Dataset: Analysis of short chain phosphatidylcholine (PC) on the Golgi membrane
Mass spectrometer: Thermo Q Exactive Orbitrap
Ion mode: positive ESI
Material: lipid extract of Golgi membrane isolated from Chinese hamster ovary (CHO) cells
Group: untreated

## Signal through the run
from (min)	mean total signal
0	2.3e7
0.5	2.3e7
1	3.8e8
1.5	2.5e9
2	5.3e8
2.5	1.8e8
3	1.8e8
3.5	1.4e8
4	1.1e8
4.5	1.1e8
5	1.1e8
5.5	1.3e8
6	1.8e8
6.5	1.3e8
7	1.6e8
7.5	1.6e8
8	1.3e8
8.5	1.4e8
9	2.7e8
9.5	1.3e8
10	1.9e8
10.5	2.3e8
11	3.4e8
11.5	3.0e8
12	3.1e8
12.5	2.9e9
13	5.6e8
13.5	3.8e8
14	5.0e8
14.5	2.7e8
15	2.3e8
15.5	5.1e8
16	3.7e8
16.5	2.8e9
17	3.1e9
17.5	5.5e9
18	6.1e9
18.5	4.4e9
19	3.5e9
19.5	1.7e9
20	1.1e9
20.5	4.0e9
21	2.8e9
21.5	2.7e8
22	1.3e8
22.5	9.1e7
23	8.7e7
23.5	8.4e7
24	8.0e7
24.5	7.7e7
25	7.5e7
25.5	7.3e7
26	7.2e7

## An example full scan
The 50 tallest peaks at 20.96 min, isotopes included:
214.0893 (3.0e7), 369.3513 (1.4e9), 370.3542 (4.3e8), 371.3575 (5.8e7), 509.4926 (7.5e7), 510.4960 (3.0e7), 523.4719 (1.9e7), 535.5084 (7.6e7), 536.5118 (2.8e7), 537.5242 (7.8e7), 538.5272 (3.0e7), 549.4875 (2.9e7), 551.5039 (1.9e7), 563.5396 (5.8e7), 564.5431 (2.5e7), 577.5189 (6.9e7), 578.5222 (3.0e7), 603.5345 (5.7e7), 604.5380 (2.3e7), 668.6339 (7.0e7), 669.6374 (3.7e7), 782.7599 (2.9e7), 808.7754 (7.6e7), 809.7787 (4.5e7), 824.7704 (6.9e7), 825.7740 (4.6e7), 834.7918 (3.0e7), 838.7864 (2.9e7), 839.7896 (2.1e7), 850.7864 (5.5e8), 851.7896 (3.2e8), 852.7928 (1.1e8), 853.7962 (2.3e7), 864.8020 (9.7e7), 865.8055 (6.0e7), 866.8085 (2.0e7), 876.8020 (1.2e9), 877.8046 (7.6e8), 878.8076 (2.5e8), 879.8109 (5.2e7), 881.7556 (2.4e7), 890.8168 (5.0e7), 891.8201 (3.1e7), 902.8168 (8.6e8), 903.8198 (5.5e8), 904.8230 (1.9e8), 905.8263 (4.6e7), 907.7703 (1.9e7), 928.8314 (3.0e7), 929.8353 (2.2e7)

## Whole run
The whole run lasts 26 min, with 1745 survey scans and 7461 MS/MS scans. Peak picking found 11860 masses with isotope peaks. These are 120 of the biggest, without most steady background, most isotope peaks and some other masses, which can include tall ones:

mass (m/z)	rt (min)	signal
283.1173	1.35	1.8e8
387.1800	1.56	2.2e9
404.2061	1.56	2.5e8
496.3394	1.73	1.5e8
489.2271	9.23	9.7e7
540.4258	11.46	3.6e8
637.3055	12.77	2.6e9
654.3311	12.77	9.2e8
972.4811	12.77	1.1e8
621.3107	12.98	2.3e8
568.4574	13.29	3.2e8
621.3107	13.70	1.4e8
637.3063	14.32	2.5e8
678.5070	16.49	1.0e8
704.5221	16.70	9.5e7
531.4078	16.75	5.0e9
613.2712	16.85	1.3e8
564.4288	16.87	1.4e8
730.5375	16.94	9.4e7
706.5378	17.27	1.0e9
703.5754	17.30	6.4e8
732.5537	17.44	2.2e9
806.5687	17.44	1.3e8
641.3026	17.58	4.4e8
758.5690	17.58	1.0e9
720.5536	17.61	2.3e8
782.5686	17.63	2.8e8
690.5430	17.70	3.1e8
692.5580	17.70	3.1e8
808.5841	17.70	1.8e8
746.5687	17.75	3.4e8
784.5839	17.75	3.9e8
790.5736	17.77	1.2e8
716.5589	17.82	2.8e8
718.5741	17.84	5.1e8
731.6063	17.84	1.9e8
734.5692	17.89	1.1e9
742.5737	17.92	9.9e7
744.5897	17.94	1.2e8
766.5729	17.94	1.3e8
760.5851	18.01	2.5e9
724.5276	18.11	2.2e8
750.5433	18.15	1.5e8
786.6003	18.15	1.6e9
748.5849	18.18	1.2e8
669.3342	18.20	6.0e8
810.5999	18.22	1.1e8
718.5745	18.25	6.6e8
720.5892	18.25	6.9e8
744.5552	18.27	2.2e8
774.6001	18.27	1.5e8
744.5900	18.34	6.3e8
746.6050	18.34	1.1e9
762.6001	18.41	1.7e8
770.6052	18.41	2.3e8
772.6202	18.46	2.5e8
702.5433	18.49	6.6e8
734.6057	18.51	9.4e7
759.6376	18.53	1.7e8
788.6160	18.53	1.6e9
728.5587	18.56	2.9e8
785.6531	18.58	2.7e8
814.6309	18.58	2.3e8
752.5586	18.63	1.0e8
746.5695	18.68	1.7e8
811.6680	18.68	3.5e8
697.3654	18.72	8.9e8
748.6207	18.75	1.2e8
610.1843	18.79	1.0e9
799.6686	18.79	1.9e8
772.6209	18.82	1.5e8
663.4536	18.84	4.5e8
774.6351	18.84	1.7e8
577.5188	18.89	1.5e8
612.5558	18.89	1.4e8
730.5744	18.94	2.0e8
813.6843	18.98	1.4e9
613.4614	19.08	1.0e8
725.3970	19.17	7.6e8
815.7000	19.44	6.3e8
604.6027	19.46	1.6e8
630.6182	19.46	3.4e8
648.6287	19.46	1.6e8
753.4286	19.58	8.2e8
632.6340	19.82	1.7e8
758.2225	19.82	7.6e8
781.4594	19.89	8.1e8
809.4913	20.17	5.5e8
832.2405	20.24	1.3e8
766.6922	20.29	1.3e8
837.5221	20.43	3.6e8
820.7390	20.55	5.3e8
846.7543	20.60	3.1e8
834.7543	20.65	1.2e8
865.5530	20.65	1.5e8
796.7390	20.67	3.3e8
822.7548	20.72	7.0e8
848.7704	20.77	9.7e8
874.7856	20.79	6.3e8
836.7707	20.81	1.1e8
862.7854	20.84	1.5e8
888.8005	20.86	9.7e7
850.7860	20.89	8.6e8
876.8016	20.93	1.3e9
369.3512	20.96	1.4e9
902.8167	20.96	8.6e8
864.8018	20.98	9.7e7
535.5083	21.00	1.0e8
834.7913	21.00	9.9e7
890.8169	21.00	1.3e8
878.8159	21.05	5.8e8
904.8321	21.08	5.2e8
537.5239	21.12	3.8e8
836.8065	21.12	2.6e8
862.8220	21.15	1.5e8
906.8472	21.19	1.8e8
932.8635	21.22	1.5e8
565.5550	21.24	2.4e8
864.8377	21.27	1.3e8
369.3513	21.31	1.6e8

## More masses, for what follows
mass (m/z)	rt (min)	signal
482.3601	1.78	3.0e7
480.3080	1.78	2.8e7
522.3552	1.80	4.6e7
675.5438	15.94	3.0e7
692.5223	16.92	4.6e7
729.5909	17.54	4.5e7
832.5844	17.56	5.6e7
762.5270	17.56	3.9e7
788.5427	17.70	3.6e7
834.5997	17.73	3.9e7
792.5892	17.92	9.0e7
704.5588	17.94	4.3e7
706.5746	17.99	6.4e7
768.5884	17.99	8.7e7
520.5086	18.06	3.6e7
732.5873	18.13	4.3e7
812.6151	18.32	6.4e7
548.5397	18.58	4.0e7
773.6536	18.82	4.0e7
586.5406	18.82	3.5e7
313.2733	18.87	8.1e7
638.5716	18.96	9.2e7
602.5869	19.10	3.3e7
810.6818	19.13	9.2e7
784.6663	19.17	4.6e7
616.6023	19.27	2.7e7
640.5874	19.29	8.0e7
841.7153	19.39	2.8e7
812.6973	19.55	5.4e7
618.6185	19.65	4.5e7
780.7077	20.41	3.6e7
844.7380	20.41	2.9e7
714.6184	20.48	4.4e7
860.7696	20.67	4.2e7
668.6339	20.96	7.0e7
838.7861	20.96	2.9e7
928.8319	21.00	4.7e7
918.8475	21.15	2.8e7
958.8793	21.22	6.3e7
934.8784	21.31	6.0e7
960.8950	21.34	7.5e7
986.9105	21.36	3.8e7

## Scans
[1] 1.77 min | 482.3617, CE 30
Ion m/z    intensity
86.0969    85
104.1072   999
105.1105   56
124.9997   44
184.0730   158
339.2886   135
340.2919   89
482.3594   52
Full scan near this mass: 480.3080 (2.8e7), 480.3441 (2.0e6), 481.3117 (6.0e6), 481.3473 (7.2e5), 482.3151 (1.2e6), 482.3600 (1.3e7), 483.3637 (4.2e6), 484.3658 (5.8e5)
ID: Marker ions: 184.0730 phosphocholine head group, 104.1072 choline. C24H52NO6P, seen as [M+H]+: LPC O-16:0.

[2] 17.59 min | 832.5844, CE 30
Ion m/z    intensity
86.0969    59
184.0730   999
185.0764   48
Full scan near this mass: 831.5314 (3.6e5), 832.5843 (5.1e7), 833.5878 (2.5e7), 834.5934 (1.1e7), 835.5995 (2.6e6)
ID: Fragment formulas: 184.0730 C5H15NO4P+, 86.0969 C5H12N+. Lipid: PC 40:7 (C48H82NO8P, [M+H]+).

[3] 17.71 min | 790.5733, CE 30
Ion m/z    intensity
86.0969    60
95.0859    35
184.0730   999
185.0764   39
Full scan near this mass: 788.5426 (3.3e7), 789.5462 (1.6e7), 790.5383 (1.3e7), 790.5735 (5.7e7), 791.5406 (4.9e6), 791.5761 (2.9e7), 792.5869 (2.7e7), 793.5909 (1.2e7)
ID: Level 3: PC O-38:7 | C46H80NO7P | [M+H]+.

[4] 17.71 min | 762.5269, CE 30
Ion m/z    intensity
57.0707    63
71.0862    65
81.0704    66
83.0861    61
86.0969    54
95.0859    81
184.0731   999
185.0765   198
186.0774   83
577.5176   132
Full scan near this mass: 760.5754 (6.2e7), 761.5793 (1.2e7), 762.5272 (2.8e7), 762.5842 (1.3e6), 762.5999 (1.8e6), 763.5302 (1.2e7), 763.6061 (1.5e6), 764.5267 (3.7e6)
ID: Assigned ions: 184.0731 C5H15NO4P+, 95.0859 C7H11+, 81.0704 C6H9+, 71.0862 C5H11+. [M+H]+ of PS 34:1, C40H76NO10P.

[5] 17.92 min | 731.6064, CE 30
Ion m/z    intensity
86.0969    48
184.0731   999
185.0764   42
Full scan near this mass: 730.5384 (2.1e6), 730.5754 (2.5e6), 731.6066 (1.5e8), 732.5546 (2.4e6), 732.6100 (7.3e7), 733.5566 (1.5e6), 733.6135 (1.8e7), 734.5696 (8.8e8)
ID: Peaks explained: 184.0731 C5H15NO4P+, 86.0969 C5H12N+. Lipid: SM 36:1;O2 (C41H83N2O6P, [M+H]+).

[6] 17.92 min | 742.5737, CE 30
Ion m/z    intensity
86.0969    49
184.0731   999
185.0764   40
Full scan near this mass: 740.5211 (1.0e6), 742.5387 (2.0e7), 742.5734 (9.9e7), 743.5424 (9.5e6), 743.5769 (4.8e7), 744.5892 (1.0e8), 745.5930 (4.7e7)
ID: Assigned ions: 184.0731 C5H15NO4P+, 86.0969 C5H12N+. ether phosphatidylcholine; PC O-34:3; C42H80NO7P; [M+H]+.

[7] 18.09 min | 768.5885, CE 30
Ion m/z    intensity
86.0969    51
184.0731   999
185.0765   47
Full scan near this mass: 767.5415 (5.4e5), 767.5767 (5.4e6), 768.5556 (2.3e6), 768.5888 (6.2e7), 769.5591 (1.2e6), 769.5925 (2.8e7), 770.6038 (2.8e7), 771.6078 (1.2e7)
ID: Fragments: 184.0731 C5H15NO4P+, 86.0969 C5H12N+. [M+H]+ of PC O-36:4, C44H82NO7P (rule-based lipid annotation).

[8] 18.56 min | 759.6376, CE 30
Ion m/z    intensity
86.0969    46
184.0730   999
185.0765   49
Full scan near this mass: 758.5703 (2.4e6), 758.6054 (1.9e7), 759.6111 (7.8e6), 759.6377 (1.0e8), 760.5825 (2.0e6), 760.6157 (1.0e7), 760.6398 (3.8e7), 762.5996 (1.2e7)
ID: Lipid: SM 38:1;O2 (C43H87N2O6P, [M+H]+).

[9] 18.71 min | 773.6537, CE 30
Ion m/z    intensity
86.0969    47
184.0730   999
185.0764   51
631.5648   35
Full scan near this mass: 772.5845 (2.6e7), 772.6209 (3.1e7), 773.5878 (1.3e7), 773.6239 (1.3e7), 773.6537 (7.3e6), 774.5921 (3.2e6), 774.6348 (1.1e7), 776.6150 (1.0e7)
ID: Assigned product ions: 184.0730 C5H15NO4P+, 86.0969 C5H12N+. [M+H]+ of SM 39:1;O2, C44H89N2O6P.

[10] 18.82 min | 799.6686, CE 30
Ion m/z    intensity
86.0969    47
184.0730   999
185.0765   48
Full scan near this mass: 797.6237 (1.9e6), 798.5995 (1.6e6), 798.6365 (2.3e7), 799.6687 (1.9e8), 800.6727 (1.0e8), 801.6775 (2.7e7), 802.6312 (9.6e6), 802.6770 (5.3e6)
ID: Fragment formulas: 184.0730 C5H15NO4P+, 86.0969 C5H12N+. sphingomyelin; SM 41:2;O2; C46H91N2O6P; [M+H]+.

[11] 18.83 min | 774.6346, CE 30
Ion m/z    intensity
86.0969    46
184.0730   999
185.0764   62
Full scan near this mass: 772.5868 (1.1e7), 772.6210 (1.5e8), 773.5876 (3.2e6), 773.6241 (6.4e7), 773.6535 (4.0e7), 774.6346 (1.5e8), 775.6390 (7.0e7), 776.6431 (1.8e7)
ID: Assigned product ions: 184.0730 C5H15NO4P+, 86.0969 C5H12N+. Lipid: PC O-36:1 (C44H88NO7P, [M+H]+).

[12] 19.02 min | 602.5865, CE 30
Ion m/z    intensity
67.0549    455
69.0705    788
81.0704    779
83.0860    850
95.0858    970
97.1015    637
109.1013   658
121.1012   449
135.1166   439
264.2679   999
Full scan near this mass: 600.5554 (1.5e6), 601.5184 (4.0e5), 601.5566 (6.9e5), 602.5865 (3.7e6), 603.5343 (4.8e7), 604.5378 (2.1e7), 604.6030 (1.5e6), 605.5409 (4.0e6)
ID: Assigned ions: 95.0858 C7H11+, 83.0860 C6H11+, 81.0704 C6H9+, 69.0705 C5H9+. Fragments are those of a ceramide. Mass fits Cer 18:1;O2/22:1, C40H77NO3, as [M+H-H2O]+.

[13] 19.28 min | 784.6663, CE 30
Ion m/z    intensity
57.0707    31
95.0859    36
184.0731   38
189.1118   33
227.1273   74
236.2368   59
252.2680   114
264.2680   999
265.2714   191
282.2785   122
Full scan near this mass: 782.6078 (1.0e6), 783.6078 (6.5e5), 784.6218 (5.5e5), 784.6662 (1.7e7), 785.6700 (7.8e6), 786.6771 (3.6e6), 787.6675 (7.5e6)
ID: Fragment formulas: 236.2368 C16H30N+, 227.1273 C12H19O4+. Fragments are those of a hexosylceramide. Mass fits HexCer 18:1;O2/22:0, C46H89NO8, as [M+H]+.

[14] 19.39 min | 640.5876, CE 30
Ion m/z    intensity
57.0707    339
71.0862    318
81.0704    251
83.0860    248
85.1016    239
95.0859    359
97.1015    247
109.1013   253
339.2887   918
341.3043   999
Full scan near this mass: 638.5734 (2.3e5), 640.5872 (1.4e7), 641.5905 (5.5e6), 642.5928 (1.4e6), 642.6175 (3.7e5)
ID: Fragments: 95.0859 C7H11+, 57.0707 C4H9+. diacylglycerol; DG 18:0_18:1; C39H74O5; [M+NH4]+.

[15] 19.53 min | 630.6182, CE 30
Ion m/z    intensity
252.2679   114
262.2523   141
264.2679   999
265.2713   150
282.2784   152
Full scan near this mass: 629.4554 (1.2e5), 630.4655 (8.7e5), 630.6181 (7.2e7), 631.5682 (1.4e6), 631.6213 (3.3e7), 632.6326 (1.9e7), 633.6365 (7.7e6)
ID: ceramide; Cer 18:1;O2/24:1; C42H81NO3; [M+H-H2O]+.

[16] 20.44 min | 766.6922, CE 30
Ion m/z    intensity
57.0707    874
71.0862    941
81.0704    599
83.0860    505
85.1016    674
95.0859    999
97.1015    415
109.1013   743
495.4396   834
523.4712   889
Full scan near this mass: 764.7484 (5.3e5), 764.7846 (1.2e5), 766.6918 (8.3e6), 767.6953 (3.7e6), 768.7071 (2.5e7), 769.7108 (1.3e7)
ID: Fragment formulas: 523.4712 C33H63O4+, 95.0859 C7H11+, 71.0862 C5H11+. Level 3: TG 44:1 | C47H88O6 | [M+NH4]+.

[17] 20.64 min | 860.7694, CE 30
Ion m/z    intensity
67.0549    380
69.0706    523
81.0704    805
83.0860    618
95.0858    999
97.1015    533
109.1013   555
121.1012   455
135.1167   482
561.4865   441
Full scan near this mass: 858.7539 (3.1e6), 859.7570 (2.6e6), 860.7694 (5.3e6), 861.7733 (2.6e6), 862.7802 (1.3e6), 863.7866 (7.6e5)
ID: Peaks explained: 95.0858 C7H11+, 83.0860 C6H11+, 81.0704 C6H9+. Lipid: TG 51:3 (C54H98O6, [M+NH4]+).

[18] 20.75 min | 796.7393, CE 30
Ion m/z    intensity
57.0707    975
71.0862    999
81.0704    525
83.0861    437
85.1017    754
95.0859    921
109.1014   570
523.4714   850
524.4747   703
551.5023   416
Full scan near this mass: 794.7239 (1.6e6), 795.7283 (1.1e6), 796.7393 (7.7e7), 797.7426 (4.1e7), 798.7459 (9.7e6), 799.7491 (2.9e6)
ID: Lipid: TG 46:0 (C49H94O6, [M+NH4]+). Only the total of carbons and double bonds is known.

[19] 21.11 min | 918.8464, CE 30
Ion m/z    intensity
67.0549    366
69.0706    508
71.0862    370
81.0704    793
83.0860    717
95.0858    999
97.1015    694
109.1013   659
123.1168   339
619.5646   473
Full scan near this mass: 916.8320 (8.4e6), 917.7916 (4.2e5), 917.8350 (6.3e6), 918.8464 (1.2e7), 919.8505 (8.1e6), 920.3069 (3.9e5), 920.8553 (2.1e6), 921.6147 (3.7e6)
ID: Lipid: TG 55:2 (C58H108O6, [M+NH4]+). Sum composition; the individual chains are not resolved.

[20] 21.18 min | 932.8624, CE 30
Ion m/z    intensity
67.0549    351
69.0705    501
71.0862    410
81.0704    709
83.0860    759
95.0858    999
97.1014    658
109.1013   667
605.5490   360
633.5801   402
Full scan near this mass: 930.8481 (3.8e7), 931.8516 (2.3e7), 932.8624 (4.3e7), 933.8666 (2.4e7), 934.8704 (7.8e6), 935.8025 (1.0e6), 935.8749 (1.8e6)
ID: Assigned product ions: 109.1013 C8H13+, 95.0858 C7H11+, 83.0860 C6H11+, 81.0704 C6H9+. triacylglycerol; TG 56:2; C59H110O6; [M+NH4]+.

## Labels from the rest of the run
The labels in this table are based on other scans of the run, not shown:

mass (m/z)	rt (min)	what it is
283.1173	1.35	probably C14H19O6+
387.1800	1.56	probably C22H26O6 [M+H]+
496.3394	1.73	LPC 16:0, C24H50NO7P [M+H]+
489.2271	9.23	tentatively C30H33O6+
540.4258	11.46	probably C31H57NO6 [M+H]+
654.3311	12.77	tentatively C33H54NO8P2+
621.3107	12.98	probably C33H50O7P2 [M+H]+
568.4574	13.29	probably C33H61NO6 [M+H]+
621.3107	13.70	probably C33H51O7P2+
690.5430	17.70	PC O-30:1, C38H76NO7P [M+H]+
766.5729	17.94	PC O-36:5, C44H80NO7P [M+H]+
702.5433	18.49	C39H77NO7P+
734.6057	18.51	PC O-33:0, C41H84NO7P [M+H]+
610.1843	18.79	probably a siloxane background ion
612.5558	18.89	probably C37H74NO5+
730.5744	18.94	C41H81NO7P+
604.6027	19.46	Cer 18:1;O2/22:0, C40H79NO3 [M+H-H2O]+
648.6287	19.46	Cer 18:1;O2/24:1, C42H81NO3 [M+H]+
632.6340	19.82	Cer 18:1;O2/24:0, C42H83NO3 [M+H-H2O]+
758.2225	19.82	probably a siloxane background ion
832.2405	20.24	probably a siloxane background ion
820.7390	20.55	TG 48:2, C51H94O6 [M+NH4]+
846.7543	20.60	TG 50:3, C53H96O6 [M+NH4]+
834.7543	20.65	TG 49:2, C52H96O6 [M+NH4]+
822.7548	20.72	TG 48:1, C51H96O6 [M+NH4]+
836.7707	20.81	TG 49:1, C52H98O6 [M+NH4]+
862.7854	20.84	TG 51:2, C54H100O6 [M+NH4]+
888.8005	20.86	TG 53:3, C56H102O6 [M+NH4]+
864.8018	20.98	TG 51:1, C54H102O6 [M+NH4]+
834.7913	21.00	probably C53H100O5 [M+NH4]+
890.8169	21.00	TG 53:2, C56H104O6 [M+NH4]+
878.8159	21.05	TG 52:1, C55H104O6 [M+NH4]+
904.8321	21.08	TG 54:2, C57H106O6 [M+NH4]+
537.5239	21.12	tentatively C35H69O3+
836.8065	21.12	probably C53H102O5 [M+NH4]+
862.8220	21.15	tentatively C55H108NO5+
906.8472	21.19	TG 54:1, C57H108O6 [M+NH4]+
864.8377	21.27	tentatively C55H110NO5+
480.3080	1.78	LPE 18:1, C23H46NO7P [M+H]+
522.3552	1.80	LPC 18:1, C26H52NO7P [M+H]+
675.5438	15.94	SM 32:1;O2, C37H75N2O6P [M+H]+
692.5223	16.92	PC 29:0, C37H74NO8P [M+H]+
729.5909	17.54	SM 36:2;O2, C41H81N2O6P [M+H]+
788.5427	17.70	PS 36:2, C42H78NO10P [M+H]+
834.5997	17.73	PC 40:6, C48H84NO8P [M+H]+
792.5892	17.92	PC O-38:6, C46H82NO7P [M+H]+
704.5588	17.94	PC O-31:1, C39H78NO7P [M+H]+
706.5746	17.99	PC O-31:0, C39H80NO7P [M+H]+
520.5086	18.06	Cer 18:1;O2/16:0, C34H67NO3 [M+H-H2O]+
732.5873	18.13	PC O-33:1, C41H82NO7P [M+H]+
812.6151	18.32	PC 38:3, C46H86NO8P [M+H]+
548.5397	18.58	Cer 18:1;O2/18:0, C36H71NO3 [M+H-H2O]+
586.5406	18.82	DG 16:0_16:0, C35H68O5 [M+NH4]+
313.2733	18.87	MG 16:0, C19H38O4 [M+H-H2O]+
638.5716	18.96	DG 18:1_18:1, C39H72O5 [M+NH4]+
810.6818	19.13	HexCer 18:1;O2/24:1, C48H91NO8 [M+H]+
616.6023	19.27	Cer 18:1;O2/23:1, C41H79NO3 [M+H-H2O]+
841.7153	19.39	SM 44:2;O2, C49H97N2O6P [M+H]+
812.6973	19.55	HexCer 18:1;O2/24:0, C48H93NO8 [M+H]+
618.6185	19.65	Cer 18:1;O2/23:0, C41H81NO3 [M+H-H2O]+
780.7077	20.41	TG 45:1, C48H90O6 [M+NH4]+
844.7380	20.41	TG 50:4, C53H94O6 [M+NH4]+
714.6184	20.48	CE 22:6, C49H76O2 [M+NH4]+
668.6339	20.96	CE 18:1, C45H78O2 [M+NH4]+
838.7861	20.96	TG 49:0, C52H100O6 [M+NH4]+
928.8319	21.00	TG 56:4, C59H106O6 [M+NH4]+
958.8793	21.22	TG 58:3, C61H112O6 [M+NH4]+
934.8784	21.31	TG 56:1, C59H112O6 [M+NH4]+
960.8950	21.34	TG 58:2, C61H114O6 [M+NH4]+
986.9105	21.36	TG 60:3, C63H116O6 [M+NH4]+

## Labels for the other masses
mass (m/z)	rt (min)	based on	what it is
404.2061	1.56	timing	probably [M+NH4]+ of the molecule that gives 387.1800 (C22H26O6)
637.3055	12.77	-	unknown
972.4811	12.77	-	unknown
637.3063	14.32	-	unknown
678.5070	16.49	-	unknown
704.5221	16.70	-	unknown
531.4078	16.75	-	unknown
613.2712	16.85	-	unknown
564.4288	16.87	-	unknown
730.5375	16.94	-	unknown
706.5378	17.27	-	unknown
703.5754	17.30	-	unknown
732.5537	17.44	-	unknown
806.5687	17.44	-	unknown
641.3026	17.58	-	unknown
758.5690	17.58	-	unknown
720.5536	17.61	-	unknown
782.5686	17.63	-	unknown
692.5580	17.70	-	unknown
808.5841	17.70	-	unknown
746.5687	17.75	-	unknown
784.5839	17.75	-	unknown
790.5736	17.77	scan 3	PC O-38:7, C46H80NO7P [M+H]+
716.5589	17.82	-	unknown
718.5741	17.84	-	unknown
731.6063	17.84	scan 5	SM 36:1;O2, C41H83N2O6P [M+H]+
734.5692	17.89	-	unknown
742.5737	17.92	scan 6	PC O-34:3, C42H80NO7P [M+H]+
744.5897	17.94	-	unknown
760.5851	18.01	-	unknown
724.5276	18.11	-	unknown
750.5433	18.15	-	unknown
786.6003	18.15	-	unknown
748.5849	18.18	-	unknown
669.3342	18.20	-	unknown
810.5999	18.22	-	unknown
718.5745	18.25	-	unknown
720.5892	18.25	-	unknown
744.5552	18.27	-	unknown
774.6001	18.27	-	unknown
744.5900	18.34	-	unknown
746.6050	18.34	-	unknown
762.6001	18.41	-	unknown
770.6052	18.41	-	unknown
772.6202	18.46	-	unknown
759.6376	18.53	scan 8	SM 38:1;O2, C43H87N2O6P [M+H]+
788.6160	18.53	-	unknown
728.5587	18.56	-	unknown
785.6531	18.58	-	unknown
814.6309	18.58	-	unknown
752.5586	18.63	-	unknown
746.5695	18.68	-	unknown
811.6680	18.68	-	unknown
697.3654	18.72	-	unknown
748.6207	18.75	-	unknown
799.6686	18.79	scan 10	SM 41:2;O2, C46H91N2O6P [M+H]+
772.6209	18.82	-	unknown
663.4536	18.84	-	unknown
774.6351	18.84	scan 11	PC O-36:1, C44H88NO7P [M+H]+
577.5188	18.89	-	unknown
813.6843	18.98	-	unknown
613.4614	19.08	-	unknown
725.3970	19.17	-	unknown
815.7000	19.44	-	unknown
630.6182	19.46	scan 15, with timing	probably [M+H-H2O]+ of the molecule that gives 648.6287 (Cer 18:1;O2/24:1)
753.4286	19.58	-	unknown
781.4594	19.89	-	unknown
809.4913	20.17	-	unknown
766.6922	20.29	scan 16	TG 44:1, C47H88O6 [M+NH4]+
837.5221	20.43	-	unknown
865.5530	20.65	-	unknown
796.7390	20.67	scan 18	TG 46:0, C49H94O6 [M+NH4]+
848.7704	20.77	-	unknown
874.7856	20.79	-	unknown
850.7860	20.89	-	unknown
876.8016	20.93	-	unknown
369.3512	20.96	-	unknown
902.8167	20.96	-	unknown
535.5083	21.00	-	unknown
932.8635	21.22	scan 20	TG 56:2, C59H110O6 [M+NH4]+
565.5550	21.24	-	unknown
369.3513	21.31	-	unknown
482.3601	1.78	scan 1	putatively LPC O-16:0, C24H52NO6P [M+H]+
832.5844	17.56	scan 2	PC 40:7, C48H82NO8P [M+H]+
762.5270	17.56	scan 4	PS 34:1, C40H76NO10P [M+H]+
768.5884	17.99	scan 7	PC O-36:4, C44H82NO7P [M+H]+
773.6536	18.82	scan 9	SM 39:1;O2, C44H89N2O6P [M+H]+
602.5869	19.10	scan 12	Cer 18:1;O2/22:1, C40H77NO3 [M+H-H2O]+
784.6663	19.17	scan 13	HexCer 18:1;O2/22:0, C46H89NO8 [M+H]+
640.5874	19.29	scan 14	DG 18:0_18:1, C39H74O5 [M+NH4]+
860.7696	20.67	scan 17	TG 51:3, C54H98O6 [M+NH4]+
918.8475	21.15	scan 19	TG 55:2, C58H108O6 [M+NH4]+

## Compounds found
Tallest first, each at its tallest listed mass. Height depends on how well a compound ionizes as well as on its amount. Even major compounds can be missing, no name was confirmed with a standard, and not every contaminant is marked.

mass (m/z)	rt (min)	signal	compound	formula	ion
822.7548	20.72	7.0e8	TG 48:1	C51H96O6	[M+NH4]+
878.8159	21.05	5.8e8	TG 52:1	C55H104O6	[M+NH4]+
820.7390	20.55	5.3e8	TG 48:2	C51H94O6	[M+NH4]+
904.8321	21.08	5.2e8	TG 54:2	C57H106O6	[M+NH4]+
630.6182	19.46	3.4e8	Cer 18:1;O2/24:1	C42H81NO3	probably [M+H-H2O]+
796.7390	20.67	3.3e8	TG 46:0	C49H94O6	[M+NH4]+
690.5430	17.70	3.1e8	PC O-30:1	C38H76NO7P	[M+H]+
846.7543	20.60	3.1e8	TG 50:3	C53H96O6	[M+NH4]+
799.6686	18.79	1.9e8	SM 41:2;O2	C46H91N2O6P	[M+H]+
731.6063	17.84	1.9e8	SM 36:1;O2	C41H83N2O6P	[M+H]+
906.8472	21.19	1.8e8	TG 54:1	C57H108O6	[M+NH4]+
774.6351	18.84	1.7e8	PC O-36:1	C44H88NO7P	[M+H]+
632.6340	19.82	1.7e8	Cer 18:1;O2/24:0	C42H83NO3	[M+H-H2O]+
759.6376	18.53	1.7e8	SM 38:1;O2	C43H87N2O6P	[M+H]+
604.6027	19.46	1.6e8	Cer 18:1;O2/22:0	C40H79NO3	[M+H-H2O]+
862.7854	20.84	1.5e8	TG 51:2	C54H100O6	[M+NH4]+
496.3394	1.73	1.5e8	LPC 16:0	C24H50NO7P	[M+H]+
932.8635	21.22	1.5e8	TG 56:2	C59H110O6	[M+NH4]+
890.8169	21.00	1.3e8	TG 53:2	C56H104O6	[M+NH4]+
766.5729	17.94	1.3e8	PC O-36:5	C44H80NO7P	[M+H]+
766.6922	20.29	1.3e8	TG 44:1	C47H88O6	[M+NH4]+
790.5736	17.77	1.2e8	PC O-38:7	C46H80NO7P	[M+H]+
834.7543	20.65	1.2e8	TG 49:2	C52H96O6	[M+NH4]+
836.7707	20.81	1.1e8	TG 49:1	C52H98O6	[M+NH4]+
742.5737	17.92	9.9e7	PC O-34:3	C42H80NO7P	[M+H]+
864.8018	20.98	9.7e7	TG 51:1	C54H102O6	[M+NH4]+
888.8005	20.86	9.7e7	TG 53:3	C56H102O6	[M+NH4]+
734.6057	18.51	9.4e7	PC O-33:0	C41H84NO7P	[M+H]+
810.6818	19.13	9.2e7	HexCer 18:1;O2/24:1	C48H91NO8	[M+H]+
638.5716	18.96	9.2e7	DG 18:1_18:1	C39H72O5	[M+NH4]+
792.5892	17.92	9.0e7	PC O-38:6	C46H82NO7P	[M+H]+
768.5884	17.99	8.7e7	PC O-36:4	C44H82NO7P	[M+H]+
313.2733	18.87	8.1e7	MG 16:0	C19H38O4	[M+H-H2O]+
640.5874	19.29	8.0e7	DG 18:0_18:1	C39H74O5	[M+NH4]+
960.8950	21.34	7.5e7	TG 58:2	C61H114O6	[M+NH4]+
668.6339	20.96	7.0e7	CE 18:1	C45H78O2	[M+NH4]+
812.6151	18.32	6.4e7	PC 38:3	C46H86NO8P	[M+H]+
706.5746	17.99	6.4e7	PC O-31:0	C39H80NO7P	[M+H]+
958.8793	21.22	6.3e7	TG 58:3	C61H112O6	[M+NH4]+
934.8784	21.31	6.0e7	TG 56:1	C59H112O6	[M+NH4]+
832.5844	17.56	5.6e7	PC 40:7	C48H82NO8P	[M+H]+
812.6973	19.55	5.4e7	HexCer 18:1;O2/24:0	C48H93NO8	[M+H]+
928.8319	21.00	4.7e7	TG 56:4	C59H106O6	[M+NH4]+
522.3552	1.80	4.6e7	LPC 18:1	C26H52NO7P	[M+H]+
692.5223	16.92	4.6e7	PC 29:0	C37H74NO8P	[M+H]+
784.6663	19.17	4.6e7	HexCer 18:1;O2/22:0	C46H89NO8	[M+H]+
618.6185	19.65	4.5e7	Cer 18:1;O2/23:0	C41H81NO3	[M+H-H2O]+
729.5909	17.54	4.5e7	SM 36:2;O2	C41H81N2O6P	[M+H]+
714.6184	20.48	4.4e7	CE 22:6	C49H76O2	[M+NH4]+
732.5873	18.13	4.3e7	PC O-33:1	C41H82NO7P	[M+H]+
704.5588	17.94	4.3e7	PC O-31:1	C39H78NO7P	[M+H]+
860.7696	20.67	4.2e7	TG 51:3	C54H98O6	[M+NH4]+
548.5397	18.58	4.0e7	Cer 18:1;O2/18:0	C36H71NO3	[M+H-H2O]+
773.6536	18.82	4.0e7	SM 39:1;O2	C44H89N2O6P	[M+H]+
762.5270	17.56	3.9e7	PS 34:1	C40H76NO10P	[M+H]+
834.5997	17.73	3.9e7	PC 40:6	C48H84NO8P	[M+H]+
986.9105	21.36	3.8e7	TG 60:3	C63H116O6	[M+NH4]+
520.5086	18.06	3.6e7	Cer 18:1;O2/16:0	C34H67NO3	[M+H-H2O]+
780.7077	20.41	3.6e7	TG 45:1	C48H90O6	[M+NH4]+
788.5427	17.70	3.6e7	PS 36:2	C42H78NO10P	[M+H]+
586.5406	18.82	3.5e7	DG 16:0_16:0	C35H68O5	[M+NH4]+
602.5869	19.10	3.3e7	Cer 18:1;O2/22:1	C40H77NO3	[M+H-H2O]+
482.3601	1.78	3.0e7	putatively LPC O-16:0	C24H52NO6P	[M+H]+
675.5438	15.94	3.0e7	SM 32:1;O2	C37H75N2O6P	[M+H]+
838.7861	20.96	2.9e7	TG 49:0	C52H100O6	[M+NH4]+
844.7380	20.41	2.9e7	TG 50:4	C53H94O6	[M+NH4]+
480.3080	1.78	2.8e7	LPE 18:1	C23H46NO7P	[M+H]+
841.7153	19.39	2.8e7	SM 44:2;O2	C49H97N2O6P	[M+H]+
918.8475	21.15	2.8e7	TG 55:2	C58H108O6	[M+NH4]+
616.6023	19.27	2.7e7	Cer 18:1;O2/23:1	C41H79NO3	[M+H-H2O]+